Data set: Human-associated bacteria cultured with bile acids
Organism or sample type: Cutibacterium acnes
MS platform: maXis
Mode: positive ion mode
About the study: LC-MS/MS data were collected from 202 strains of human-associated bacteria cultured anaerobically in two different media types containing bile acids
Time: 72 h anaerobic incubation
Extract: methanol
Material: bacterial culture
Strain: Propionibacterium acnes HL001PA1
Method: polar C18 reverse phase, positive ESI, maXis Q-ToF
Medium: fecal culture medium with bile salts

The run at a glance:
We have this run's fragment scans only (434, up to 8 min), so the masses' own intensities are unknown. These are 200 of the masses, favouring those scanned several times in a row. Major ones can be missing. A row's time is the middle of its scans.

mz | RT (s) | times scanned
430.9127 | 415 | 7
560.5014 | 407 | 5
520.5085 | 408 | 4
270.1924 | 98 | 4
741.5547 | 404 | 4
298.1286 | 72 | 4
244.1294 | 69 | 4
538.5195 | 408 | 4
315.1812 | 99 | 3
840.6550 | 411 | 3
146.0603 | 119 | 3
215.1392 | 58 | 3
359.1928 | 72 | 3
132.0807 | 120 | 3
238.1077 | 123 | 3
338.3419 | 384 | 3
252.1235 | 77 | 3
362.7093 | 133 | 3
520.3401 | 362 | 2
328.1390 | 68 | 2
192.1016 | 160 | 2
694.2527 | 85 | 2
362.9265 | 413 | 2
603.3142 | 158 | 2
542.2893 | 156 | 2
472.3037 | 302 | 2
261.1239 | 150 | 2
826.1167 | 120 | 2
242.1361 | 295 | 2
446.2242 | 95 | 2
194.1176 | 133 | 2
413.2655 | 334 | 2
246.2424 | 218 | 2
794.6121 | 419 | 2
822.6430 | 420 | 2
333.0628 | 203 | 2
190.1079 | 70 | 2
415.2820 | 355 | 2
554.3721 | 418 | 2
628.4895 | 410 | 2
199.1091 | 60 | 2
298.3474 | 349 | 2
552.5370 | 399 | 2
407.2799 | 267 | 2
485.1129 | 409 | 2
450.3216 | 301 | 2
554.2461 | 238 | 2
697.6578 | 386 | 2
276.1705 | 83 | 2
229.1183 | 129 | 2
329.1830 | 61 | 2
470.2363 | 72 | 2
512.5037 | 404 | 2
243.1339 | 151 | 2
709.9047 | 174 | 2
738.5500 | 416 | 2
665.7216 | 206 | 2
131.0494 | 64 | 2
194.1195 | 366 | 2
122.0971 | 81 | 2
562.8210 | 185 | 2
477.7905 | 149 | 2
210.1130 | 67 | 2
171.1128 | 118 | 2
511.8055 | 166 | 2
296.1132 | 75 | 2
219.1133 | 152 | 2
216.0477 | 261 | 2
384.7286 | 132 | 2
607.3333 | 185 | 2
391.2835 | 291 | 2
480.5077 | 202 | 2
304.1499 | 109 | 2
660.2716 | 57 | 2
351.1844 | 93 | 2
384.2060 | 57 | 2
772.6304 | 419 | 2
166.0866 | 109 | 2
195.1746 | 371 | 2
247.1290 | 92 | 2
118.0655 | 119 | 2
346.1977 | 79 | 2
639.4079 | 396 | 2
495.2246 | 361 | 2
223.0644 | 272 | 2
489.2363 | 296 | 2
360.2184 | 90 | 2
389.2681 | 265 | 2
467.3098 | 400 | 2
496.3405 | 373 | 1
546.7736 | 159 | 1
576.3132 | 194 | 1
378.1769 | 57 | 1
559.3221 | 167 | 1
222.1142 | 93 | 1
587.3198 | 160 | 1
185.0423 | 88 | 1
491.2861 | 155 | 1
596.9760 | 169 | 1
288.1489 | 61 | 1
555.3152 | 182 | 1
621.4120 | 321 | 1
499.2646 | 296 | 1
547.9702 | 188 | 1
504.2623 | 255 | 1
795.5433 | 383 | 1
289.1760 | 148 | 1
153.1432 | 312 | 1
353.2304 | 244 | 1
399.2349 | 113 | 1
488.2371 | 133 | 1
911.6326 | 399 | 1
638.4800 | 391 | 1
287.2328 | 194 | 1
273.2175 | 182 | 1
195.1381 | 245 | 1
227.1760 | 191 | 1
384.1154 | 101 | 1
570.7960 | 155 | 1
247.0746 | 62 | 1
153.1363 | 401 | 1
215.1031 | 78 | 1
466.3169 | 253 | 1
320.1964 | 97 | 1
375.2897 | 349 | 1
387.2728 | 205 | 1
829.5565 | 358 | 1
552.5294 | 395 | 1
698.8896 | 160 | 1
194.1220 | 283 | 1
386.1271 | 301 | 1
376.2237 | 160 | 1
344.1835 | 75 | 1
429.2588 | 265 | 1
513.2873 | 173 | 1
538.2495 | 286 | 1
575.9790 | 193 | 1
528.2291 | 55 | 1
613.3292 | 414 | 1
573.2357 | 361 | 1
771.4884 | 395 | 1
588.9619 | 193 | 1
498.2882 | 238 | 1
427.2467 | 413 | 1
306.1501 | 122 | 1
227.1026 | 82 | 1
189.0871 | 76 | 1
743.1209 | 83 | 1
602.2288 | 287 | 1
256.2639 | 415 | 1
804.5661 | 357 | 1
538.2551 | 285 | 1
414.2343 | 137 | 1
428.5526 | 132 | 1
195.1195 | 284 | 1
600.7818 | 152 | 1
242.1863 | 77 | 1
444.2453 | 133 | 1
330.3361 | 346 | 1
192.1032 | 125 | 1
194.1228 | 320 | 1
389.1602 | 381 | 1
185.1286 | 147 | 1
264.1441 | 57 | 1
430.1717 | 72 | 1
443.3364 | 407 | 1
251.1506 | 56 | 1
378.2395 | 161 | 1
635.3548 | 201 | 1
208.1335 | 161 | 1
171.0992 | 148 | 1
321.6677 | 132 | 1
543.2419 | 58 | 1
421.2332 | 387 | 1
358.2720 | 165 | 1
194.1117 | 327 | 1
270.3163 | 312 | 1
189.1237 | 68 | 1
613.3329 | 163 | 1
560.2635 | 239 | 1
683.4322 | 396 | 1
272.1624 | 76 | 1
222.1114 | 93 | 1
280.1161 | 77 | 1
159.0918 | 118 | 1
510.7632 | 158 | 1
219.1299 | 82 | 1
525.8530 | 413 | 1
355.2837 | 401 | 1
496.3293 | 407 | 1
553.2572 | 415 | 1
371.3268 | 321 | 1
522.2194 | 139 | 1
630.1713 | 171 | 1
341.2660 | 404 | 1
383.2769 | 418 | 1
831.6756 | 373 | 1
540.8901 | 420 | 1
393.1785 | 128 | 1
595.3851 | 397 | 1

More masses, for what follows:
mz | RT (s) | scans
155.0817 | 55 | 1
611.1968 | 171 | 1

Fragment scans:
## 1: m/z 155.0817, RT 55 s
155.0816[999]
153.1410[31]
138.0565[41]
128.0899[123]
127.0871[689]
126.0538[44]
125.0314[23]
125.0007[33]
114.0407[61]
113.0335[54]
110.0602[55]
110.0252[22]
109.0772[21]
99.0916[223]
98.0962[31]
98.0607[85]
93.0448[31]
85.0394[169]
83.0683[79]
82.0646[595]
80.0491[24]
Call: [M+H]+ of C7H10N2O2; probably Cyclo-prolylglycine, O=C1NCC(=O)N2CCCC12 or a near isomer. (p = 0.79). Likely class: Carboxylic acids and derivatives.
Peaks: 155.0816 = precursor; 127.0871 = C6H11N2O+ (loss of CO); 110.0602 = C6H8NO+ (loss of CH3NO); 99.0916 = C5H11N2+ (loss of C2O2); 98.0607 = C5H8NO+ (loss of C2H3NO); 93.0448 = C5H5N2+ (loss of C2H6O2); 85.0394 = C3H5N2O+ (loss of C4H6O); 82.0646 = C5H8N+ (loss of C2H3NO2)

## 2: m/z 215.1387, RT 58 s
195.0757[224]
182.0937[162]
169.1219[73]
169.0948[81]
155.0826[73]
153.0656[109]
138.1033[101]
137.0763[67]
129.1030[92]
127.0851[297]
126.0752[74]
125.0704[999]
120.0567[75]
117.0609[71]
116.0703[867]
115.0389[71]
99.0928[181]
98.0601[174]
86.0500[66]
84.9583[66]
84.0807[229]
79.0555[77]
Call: Ion C10H19N2O3+, likely [M+H]+ of C10H18N2O3; structure open. (p = 0.91). Likely class: Carboxylic acids and derivatives. This scan alone may not settle the call.
Possible structures for C10H18N2O3 [M+H]+ (probability): Valylproline, CC(C)C(N)C(=O)N1CCCC1C(=O)O, p=0.22; not listed, p=0.78
Peaks: 182.0937 = C10H14O3+•; 153.0656 = C7H9N2O2+; 129.1030 = C6H13N2O+ (loss of C4H6O2); 125.0704 = C6H9N2O+ (loss of C4H10O2); 116.0703 = C5H10NO2+ (loss of C5H9NO); 115.0389 = C5H7O3+ (loss of C5H12N2); 98.0601 = C5H8NO+ (loss of C5H11NO2); 84.0807 = C5H10N+ (loss of C5H9NO3)

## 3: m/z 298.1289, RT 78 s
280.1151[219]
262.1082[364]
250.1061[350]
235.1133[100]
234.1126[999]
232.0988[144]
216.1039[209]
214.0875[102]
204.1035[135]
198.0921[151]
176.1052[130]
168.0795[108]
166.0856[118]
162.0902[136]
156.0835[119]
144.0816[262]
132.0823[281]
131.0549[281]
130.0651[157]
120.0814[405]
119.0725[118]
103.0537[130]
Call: Ion C14H20NO6+, likely [M+H]+ of C14H19NO6; structure open. (p = 0.95). Likely class: Carboxylic acids and derivatives.
Possible structures for C14H19NO6 [M+H]+ (probability): O=C(O)C(Cc1ccccc1)NCC1(O)OCC(O)C1O, p=0.28; O=CC(NC(Cc1ccccc1)C(=O)O)C(O)C(O)CO (in silico), p=0.05; O=C(O)C(Cc1ccccc1)N=CC(O)C(O)C(O)CO (in silico), p=0.03; not listed, p=0.64
Peaks: 262.1082 = C14H16NO4+ (loss of 2 H2O); 234.1126 = C13H16NO3+ (loss of CH2O2 + H2O); 198.0921 = C13H12NO+; 166.0856 = C9H12NO2+ (loss of C5H8O4); 144.0816 = C10H10N+ (loss of C4H10O6); 130.0651 = C9H8N+ (loss of C5H12O6); 120.0814 = C8H10N+ (loss of C6H10O6); 119.0725 = C8H9N+•; 103.0537 = C8H7+ (loss of C6H13NO6)

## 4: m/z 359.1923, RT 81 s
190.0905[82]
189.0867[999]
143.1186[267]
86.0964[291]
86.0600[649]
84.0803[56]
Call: Ion C15H27N4O6+, likely [M+H]+ of C15H26N4O6; structure open. (p = 0.99). Likely class: Carboxylic acids and derivatives.
Possible structures for C15H26N4O6 [M+H]+ (probability): CC(C)CC(NC(=O)CN)C(=O)N1CC(O)CC1C(=O)NCC(=O)O (in silico), p=0.10; CCC(C)C(NC(=O)CN)C(=O)N1CC(O)CC1C(=O)NCC(=O)O (in silico), p=0.04; not listed, p=0.86
Peaks: 189.0867 = C7H13N2O4+ (loss of C8H14N2O2); 143.1186 = C7H15N2O+; 86.0964 = C5H12N+; 86.0600 = C4H8NO+; 84.0803 = C5H10N+

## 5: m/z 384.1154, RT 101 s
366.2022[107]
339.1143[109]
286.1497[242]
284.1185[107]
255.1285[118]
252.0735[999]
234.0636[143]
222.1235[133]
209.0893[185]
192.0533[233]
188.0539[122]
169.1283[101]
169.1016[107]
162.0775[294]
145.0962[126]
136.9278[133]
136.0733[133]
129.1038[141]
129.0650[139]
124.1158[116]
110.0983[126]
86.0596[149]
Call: [M+H]+ of C14H17N5O8; best candidate, uncertain: S-N6-succinyladenosine, O=C(O)CC(Nc1ncnc2c1ncn2C1OC(CO)C(O)C1O)C(=O)O. (p = 0.53).
Possible structures for C14H17N5O8 [M+H]+ (probability): S-N6-succinyladenosine, O=C(O)CC(Nc1ncnc2c1ncn2C1OC(CO)C(O)C1O)C(=O)O, p=0.53; Nc1nc2c(c(=O)[nH]1)n(CC=CC(=O)O)c(=O)n2C1OC(CO)C(O)C1O, p=0.04; not listed, p=0.43
Peaks: 252.0735 = C9H10N5O4+ (loss of C5H8O4); 234.0636 = C11H10N2O4+•; 222.1235 = C11H16N3O2+ (loss of C3H2N2O6); 192.0533 = C9H8N2O3+•; 188.0539 = C5H8N4O4+•; 162.0775 = C7H8N5+; 129.0650 = C5H9N2O2+; 86.0596 = C4H8NO+

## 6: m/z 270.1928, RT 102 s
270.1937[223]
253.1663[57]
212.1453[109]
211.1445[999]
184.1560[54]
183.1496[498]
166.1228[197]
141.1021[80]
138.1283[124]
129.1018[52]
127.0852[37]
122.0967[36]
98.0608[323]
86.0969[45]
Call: Ion C12H24N5O2+, likely [M+H]+ of C12H23N5O2; structure open. (p = 0.95). Likely class: Carboxylic acids and derivatives.
Possible structures for C12H23N5O2 [M+H]+ (probability): cyclo(L-Leu-Arg), CC(C)CC1NC(=O)C(CCCNC(=N)N)NC1=O, p=0.44; CCC(C)C1NC(=O)C(CCCNC(=N)N)NC1=O (in silico), p=0.07; not listed, p=0.49
Peaks: 270.1937 = precursor; 253.1663 = C12H21N4O2+ (loss of NH3); 211.1445 = C11H19N2O2+ (loss of CH5N3); 184.1560 = C8H18N5+ (loss of C4H6O2); 183.1496 = C10H19N2O+ (loss of C2H5N3O); 166.1228 = C10H16NO+ (loss of C2H8N4O); 141.1021 = C7H13N2O+ (loss of C5H11N3O); 138.1283 = C9H16N+ (loss of C3H8N4O2); 129.1018 = C6H13N2O+ (loss of C6H11N3O); 98.0608 = C5H8NO+ (loss of C7H16N4O); 86.0969 = C5H12N+ (loss of C7H12N4O2)

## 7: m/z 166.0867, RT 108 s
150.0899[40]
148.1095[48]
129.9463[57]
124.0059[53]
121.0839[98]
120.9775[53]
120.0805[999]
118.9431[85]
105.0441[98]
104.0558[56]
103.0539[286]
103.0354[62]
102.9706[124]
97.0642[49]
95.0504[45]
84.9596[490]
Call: Likely Phenylalanine, NC(Cc1ccccc1)C(=O)O (C9H11NO2, [M+H]+). This scan alone may not settle the call. (p = 0.79).
Possible structures for C9H11NO2 [M+H]+ (probability): Phenylalanine, NC(Cc1ccccc1)C(=O)O, p=0.79; not listed, p=0.21
Peaks: 120.0805 = C8H10N+ phenylalanine immonium; 103.0539 = C8H7+ (loss of CH5NO2); 97.0642 = C6H9O+ (loss of C3H3NO)

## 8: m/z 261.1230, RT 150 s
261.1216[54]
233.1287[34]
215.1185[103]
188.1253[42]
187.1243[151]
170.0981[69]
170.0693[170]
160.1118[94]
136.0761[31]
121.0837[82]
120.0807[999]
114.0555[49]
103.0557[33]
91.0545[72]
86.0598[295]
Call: C14H16N2O3, [M+H]+: cyclo(-L-Phe-D-6-Hyp) or an isomer (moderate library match). O=C1C(Cc2ccccc2)NC(=O)C2(O)CCCN12. Compound class: Carboxylic acids and derivatives.
Peaks: 261.1216 = precursor; 215.1185 = C13H15N2O+ (loss of CH2O2); 160.1118 = C11H14N+ (loss of C3H3NO3); 120.0807 = C8H10N+ (loss of C6H7NO3); 114.0555 = C5H8NO2+ (loss of C9H9NO); 91.0545 = C7H7+ (loss of C7H10N2O3); 86.0598 = C4H8NO+ (loss of C10H9NO2)

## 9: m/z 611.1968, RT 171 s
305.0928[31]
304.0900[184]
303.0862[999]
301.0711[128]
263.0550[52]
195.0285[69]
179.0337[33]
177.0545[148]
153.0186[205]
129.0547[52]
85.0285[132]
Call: [M+H]+ of C28H34O15; a weak lead is Hesperidin, COc1ccc(C2CC(=O)c3c(O)cc(OC4OC(COC5OC(C)C(O)C(O)C5O)C(O)C(O)C4O)cc3O2)cc1O or something close to it. (p = 0.52). Likely class: Flavonoids.
Peaks: 303.0862 = C16H15O6+; 301.0711 = C16H13O6+; 263.0550 = C13H11O6+; 195.0285 = C9H7O5+; 177.0545 = C10H9O3+; 153.0186 = C7H5O4+; 129.0547 = C6H9O3+; 85.0285 = C4H5O2+

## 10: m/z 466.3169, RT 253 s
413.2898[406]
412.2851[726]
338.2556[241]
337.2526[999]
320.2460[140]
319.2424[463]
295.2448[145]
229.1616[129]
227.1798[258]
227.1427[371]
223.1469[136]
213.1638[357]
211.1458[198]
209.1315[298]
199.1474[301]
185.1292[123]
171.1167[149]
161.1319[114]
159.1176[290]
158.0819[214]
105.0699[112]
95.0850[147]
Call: Likely glycocholic acid, CC(CCC(=O)NCC(=O)O)C1CCC2C3C(O)CC4CC(O)CCC4(C)C3CC(O)C12C (C26H43NO6, [M+H]+). (p = 0.86). Likely class: Steroids and steroid derivatives.
Possible structures for C26H43NO6 [M+H]+ (probability): glycocholic acid, CC(CCC(=O)NCC(=O)O)C1CCC2C3C(O)CC4CC(O)CCC4(C)C3CC(O)C12C, p=0.86; not listed, p=0.14
Peaks: 413.2898 = C23H41O6+ (loss of C3H3N); 412.2851 = C26H38NO3+ (loss of 3 H2O); 337.2526 = C24H33O+; 319.2424 = C24H31+; 227.1798 = C17H23+; 227.1427 = C16H19O+; 213.1638 = C16H21+; 199.1474 = C15H19+; 171.1167 = C13H15+; 161.1319 = C12H17+; 159.1176 = C12H15+; 158.0819 = C7H12NO3+ (*C(C)CCC(=O)NCC(=O)O); 105.0699 = C8H9+; 95.0850 = C7H11+

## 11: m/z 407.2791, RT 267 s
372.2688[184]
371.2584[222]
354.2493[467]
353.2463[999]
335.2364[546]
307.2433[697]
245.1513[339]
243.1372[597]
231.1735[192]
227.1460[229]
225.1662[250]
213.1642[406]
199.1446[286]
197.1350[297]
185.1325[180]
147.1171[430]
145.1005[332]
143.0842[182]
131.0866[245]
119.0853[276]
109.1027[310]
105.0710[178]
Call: Likely 3-alpha-7-beta-12-keto, CC(CCC(=O)O)C1CCC2C3C(O)CC4CC(O)CCC4(C)C3CC(=O)C12C (C24H38O5, [M+H]+).

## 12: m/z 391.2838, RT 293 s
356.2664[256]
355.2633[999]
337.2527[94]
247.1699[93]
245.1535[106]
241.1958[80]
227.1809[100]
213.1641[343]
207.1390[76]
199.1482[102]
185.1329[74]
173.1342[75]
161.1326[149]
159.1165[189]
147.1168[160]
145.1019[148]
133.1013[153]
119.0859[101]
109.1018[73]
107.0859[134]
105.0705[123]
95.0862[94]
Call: Neutral formula C24H40O5 ([M+H-H2O]+); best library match cholic acid, SMILES CC(CCC(=O)O)C1CCC2C3C(O)CC4CC(O)CCC4(C)C3CC(O)C12C. The spectrum does not separate it from CC(CCC(=O)O)C1CCC2(O)C3C(O)CC4CC(O)CCC4(C)C3CCC12C. (Steroids and steroid derivatives).
Peaks: 355.2633 = C24H35O2+ (loss of 2 H2O); 337.2527 = C24H33O+ (loss of 3 H2O); 247.1699 = C16H23O2+ (loss of C8H16O2); 245.1535 = C16H21O2+ (loss of C8H18O2); 241.1958 = C18H25+ (loss of C6H14O4); 213.1641 = C16H21+ (loss of C8H18O4); 207.1390 = C13H19O2+ (loss of C11H20O2); 199.1482 = C15H19+ (loss of C9H20O4); 185.1329 = C14H17+; 161.1326 = C12H17+; 159.1165 = C12H15+; 147.1168 = C11H15+; 145.1019 = C11H13+; 133.1013 = C10H13+; 119.0859 = C9H11+; 109.1018 = C8H13+; 107.0859 = C8H11+; 105.0705 = C8H9+; 95.0862 = C7H11+

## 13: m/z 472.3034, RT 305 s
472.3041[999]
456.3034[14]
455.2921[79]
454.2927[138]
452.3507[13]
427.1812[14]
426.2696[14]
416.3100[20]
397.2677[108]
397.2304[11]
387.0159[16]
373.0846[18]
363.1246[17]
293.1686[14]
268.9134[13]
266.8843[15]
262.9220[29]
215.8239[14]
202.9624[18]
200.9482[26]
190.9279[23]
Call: [M+Na]+ of C26H43NO5; a weak lead is glycodeoxycholic acid, CC(CCC(=O)NCC(=O)O)C1CCC2C3CCC4CC(O)CCC4(C)C3CC(O)C12C or something close to it.

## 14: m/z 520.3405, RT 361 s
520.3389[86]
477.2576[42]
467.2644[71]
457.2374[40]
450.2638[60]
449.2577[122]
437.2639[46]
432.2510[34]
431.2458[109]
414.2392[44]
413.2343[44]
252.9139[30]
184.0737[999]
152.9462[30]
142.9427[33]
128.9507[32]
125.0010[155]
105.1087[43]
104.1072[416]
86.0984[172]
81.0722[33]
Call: Fragments are those of a lysophosphatidylcholine. Mass fits LPC 18:2, C26H50NO7P, as [M+H]+. The chain is known only by its carbons and double bonds.
Peaks: 520.3389 = precursor; 184.0737 = C5H15NO4P+; 104.1072 = C5H14NO+

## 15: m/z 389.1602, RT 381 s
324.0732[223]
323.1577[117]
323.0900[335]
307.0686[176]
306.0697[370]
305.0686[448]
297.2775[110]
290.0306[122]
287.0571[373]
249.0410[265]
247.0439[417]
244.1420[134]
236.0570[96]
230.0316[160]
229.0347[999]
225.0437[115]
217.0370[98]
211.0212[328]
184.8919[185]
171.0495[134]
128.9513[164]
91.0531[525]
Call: [M+H]+ of C22H28O2S2; best candidate, uncertain: Devimistat, O=C(O)CCCCC(CCSCc1ccccc1)SCc1ccccc1.

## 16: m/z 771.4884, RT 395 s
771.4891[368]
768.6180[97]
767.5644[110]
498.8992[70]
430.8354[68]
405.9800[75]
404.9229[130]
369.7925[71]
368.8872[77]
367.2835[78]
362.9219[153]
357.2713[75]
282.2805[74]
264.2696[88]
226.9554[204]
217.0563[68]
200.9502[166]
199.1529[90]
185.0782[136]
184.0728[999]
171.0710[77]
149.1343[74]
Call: A weak lead: PS 34:5, C40H68NO10P, [M+NH4]+. This scan alone may not settle the call. (p = 0.68).
Peaks: 771.4891 = precursor; 367.2835 = C22H39O4+; 264.2696 = C18H34N+; 184.0728 = C5H15NO4P+

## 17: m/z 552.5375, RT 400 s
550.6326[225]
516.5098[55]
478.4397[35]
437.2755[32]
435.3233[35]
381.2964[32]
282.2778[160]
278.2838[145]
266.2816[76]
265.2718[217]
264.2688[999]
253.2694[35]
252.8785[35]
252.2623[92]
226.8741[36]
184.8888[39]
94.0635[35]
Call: Level 3: Cer 18:1;O2/17:0 | C35H69NO3 | [M+H]+.
Peaks: 278.2838 = C19H36N+; 264.2688 = C18H34N+

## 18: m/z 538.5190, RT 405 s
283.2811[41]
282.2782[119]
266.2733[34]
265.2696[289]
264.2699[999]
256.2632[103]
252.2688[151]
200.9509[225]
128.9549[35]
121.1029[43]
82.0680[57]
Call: Lipid: Cer 18:1;O2/16:0 (C34H67NO3, [M+H]+).
Peaks: 282.2782 = C18H36NO+; 256.2632 = C16H34NO+; 252.2688 = C17H34N+

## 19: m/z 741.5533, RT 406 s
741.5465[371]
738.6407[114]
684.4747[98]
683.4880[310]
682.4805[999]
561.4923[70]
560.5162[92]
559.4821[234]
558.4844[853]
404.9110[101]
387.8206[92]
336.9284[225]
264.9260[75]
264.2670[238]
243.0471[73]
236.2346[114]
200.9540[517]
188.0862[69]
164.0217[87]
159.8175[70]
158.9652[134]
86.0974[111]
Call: Ion C39H79N2NaO7P+, likely [M+Na]+ of C39H79N2O7P; structure open. This scan alone may not settle the call. (p = 0.85).
Peaks: 741.5465 = precursor; 682.4805 = C36H70NNaO7P+ (loss of C3H9N); 559.4821 = C33H64N2NaO3+ (loss of C6H15O4P); 558.4844 = C34H65NNaO3+ (loss of C5H14NO4P); 264.2670 = C16H35NNa+; 236.2346 = C14H31NNa+; 86.0974 = C5H12N+

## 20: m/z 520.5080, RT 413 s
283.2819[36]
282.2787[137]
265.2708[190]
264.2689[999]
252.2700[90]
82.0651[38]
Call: Level 3: Cer 18:1;O2/16:0 | C34H67NO3 | [M+H-H2O]+.
Peaks: 282.2787 = C18H36NO+; 264.2689 = C18H34N+

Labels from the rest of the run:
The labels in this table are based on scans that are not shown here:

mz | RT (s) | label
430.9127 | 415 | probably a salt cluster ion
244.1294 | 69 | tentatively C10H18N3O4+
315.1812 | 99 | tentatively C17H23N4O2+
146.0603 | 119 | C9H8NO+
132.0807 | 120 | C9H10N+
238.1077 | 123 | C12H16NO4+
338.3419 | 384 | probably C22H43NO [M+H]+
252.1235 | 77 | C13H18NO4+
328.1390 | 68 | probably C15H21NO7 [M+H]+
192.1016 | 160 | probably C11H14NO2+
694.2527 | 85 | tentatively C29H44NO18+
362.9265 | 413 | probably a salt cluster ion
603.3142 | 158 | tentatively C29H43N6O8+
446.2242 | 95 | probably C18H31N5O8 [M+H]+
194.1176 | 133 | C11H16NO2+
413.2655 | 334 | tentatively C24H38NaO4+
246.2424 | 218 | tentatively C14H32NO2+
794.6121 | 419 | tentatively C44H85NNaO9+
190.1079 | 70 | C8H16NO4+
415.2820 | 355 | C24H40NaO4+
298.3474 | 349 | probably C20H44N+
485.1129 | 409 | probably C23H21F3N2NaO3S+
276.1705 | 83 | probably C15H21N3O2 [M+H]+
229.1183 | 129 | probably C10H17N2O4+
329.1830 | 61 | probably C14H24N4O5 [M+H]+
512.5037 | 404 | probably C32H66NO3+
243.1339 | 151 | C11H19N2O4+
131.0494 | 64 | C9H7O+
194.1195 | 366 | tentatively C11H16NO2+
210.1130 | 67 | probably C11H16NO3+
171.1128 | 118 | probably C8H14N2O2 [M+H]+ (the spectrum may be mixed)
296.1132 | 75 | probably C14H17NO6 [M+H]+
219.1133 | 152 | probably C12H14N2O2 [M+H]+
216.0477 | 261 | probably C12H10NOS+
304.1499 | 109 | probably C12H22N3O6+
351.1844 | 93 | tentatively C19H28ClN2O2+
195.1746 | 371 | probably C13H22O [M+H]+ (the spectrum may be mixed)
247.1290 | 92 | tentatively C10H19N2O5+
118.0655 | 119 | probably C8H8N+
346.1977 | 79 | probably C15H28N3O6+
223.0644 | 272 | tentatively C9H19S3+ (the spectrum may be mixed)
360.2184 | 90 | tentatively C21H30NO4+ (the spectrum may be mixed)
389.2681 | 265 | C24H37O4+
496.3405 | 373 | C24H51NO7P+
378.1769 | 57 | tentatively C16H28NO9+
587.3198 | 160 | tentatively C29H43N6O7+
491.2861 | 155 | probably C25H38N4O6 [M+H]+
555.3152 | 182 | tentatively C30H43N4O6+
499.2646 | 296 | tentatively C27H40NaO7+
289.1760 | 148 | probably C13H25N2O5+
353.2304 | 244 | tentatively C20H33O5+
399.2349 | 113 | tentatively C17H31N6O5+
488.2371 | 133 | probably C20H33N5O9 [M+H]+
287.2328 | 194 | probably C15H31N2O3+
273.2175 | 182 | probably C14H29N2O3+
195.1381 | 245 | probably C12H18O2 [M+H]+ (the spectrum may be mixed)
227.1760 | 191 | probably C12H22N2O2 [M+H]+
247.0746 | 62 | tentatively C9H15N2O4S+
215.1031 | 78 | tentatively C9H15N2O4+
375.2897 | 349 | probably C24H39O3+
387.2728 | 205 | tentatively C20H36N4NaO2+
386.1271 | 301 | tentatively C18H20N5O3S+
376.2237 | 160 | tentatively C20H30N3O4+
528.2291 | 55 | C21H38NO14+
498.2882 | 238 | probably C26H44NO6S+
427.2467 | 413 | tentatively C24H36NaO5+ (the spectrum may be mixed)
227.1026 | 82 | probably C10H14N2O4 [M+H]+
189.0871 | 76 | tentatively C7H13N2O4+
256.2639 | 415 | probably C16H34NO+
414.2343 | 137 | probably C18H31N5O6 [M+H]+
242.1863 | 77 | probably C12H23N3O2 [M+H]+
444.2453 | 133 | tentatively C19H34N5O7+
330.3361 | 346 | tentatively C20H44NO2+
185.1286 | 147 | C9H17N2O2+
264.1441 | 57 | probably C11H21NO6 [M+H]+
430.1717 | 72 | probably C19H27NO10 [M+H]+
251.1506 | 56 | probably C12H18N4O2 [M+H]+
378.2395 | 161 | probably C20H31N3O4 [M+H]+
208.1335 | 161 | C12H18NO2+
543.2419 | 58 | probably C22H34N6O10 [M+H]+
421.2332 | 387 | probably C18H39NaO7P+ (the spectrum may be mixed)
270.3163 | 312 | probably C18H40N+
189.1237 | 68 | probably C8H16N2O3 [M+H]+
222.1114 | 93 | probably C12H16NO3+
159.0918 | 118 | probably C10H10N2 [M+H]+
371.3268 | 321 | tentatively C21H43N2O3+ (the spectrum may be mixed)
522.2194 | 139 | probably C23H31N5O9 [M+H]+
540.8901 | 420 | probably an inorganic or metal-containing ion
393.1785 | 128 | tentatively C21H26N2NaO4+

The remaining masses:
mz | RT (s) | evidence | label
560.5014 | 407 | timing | probably [M+Na]+ of the molecule that gives 538.5195 (Cer 18:1;O2/16:0)
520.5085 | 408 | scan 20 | Cer 18:1;O2/16:0, C34H67NO3 [M+H-H2O]+
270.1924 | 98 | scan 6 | probably C12H23N5O2 [M+H]+
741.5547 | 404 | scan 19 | probably C39H79N2O7P [M+Na]+
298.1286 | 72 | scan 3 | probably C14H19NO6 [M+H]+
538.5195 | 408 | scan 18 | Cer 18:1;O2/16:0, C34H67NO3 [M+H]+
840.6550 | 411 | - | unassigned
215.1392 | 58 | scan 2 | probably C10H18N2O3 [M+H]+
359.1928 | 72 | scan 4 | probably C15H26N4O6 [M+H]+
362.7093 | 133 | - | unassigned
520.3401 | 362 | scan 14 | LPC 18:2, C26H50NO7P [M+H]+
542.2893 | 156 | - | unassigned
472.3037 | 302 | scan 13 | tentatively glycodeoxycholic acid or an isomer, C26H43NO5 [M+Na]+
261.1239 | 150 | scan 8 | tentatively cyclo(-L-Phe-D-6-Hyp) or an isomer, C14H16N2O3 [M+H]+
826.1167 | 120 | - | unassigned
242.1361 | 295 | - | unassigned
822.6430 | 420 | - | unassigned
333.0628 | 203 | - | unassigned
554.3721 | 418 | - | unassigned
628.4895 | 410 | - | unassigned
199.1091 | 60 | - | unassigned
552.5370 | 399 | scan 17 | Cer 18:1;O2/17:0, C35H69NO3 [M+H]+
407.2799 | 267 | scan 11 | likely 3-alpha-7-beta-12-keto, C24H38O5 [M+H]+
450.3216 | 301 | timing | probably [M+H]+ of the molecule that gives 472.3037 (tentatively glycodeoxycholic acid or an isomer)
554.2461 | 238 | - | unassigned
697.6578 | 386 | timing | probably [2M+Na]+ of the molecule that gives 338.3419 (C22H43NO)
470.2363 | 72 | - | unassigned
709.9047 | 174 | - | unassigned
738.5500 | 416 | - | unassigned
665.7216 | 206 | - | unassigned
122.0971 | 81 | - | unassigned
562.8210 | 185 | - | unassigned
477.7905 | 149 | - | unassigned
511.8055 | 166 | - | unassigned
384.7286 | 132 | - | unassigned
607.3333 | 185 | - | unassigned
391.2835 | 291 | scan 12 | putatively cholic acid or an isomer, C24H40O5 [M+H-H2O]+
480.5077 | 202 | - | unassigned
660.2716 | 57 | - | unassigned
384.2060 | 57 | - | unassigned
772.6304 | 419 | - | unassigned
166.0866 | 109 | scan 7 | likely Phenylalanine, C9H11NO2 [M+H]+
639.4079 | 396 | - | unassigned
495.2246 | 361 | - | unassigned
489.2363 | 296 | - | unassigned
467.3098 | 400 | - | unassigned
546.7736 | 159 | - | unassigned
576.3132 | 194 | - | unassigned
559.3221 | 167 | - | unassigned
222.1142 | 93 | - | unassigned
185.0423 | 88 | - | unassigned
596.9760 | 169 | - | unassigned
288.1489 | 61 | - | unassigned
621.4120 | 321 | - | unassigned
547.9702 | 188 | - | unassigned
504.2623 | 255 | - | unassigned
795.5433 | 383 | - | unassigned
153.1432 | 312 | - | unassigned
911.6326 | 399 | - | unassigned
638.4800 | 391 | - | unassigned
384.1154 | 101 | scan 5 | tentatively S-N6-succinyladenosine, C14H17N5O8 [M+H]+
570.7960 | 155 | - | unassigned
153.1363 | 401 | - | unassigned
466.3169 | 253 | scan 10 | likely glycocholic acid, C26H43NO6 [M+H]+
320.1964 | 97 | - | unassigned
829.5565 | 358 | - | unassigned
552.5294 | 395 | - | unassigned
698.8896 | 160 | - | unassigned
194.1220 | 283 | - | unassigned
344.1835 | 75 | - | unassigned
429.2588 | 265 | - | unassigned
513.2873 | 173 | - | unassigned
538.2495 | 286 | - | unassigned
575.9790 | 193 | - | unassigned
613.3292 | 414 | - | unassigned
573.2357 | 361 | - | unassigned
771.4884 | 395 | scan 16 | tentatively PS 34:5, C40H68NO10P [M+NH4]+
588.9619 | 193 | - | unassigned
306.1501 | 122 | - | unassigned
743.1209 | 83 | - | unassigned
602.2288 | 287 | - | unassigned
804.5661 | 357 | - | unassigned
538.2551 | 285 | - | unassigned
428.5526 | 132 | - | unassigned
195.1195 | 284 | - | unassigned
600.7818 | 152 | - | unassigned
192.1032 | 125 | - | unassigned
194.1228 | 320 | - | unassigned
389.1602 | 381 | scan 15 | tentatively Devimistat, C22H28O2S2 [M+H]+
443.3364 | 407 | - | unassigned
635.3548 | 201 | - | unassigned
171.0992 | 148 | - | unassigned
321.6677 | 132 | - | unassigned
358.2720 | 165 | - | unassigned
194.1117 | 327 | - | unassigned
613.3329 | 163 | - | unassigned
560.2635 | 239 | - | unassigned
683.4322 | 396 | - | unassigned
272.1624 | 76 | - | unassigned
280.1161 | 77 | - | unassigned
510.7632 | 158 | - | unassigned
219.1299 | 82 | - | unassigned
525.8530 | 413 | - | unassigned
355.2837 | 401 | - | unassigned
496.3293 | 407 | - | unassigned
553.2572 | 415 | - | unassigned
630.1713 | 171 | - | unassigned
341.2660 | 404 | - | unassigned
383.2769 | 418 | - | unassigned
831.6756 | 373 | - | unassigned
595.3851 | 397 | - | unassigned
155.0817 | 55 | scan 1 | likely Cyclo-prolylglycine or an isomer, C7H10N2O2 [M+H]+
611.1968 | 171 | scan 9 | tentatively Hesperidin or an isomer, C28H34O15 [M+H]+

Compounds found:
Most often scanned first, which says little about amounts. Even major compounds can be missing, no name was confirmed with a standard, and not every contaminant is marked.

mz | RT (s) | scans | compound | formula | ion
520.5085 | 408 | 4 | Cer 18:1;O2/16:0 | C34H67NO3 | [M+H-H2O]+
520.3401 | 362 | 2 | LPC 18:2 | C26H50NO7P | [M+H]+
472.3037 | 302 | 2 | tentatively glycodeoxycholic acid or an isomer | C26H43NO5 | [M+Na]+
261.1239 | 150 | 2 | tentatively cyclo(-L-Phe-D-6-Hyp) or an isomer | C14H16N2O3 | [M+H]+
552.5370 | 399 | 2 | Cer 18:1;O2/17:0 | C35H69NO3 | [M+H]+
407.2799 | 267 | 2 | likely 3-alpha-7-beta-12-keto | C24H38O5 | [M+H]+
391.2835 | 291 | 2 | putatively cholic acid or an isomer | C24H40O5 | [M+H-H2O]+
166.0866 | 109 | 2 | likely Phenylalanine | C9H11NO2 | [M+H]+
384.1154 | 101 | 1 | tentatively S-N6-succinyladenosine | C14H17N5O8 | [M+H]+
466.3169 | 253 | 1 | likely glycocholic acid | C26H43NO6 | [M+H]+
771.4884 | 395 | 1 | tentatively PS 34:5 | C40H68NO10P | [M+NH4]+
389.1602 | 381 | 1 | tentatively Devimistat | C22H28O2S2 | [M+H]+
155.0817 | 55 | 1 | likely Cyclo-prolylglycine or an isomer | C7H10N2O2 | [M+H]+
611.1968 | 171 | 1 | tentatively Hesperidin or an isomer | C28H34O15 | [M+H]+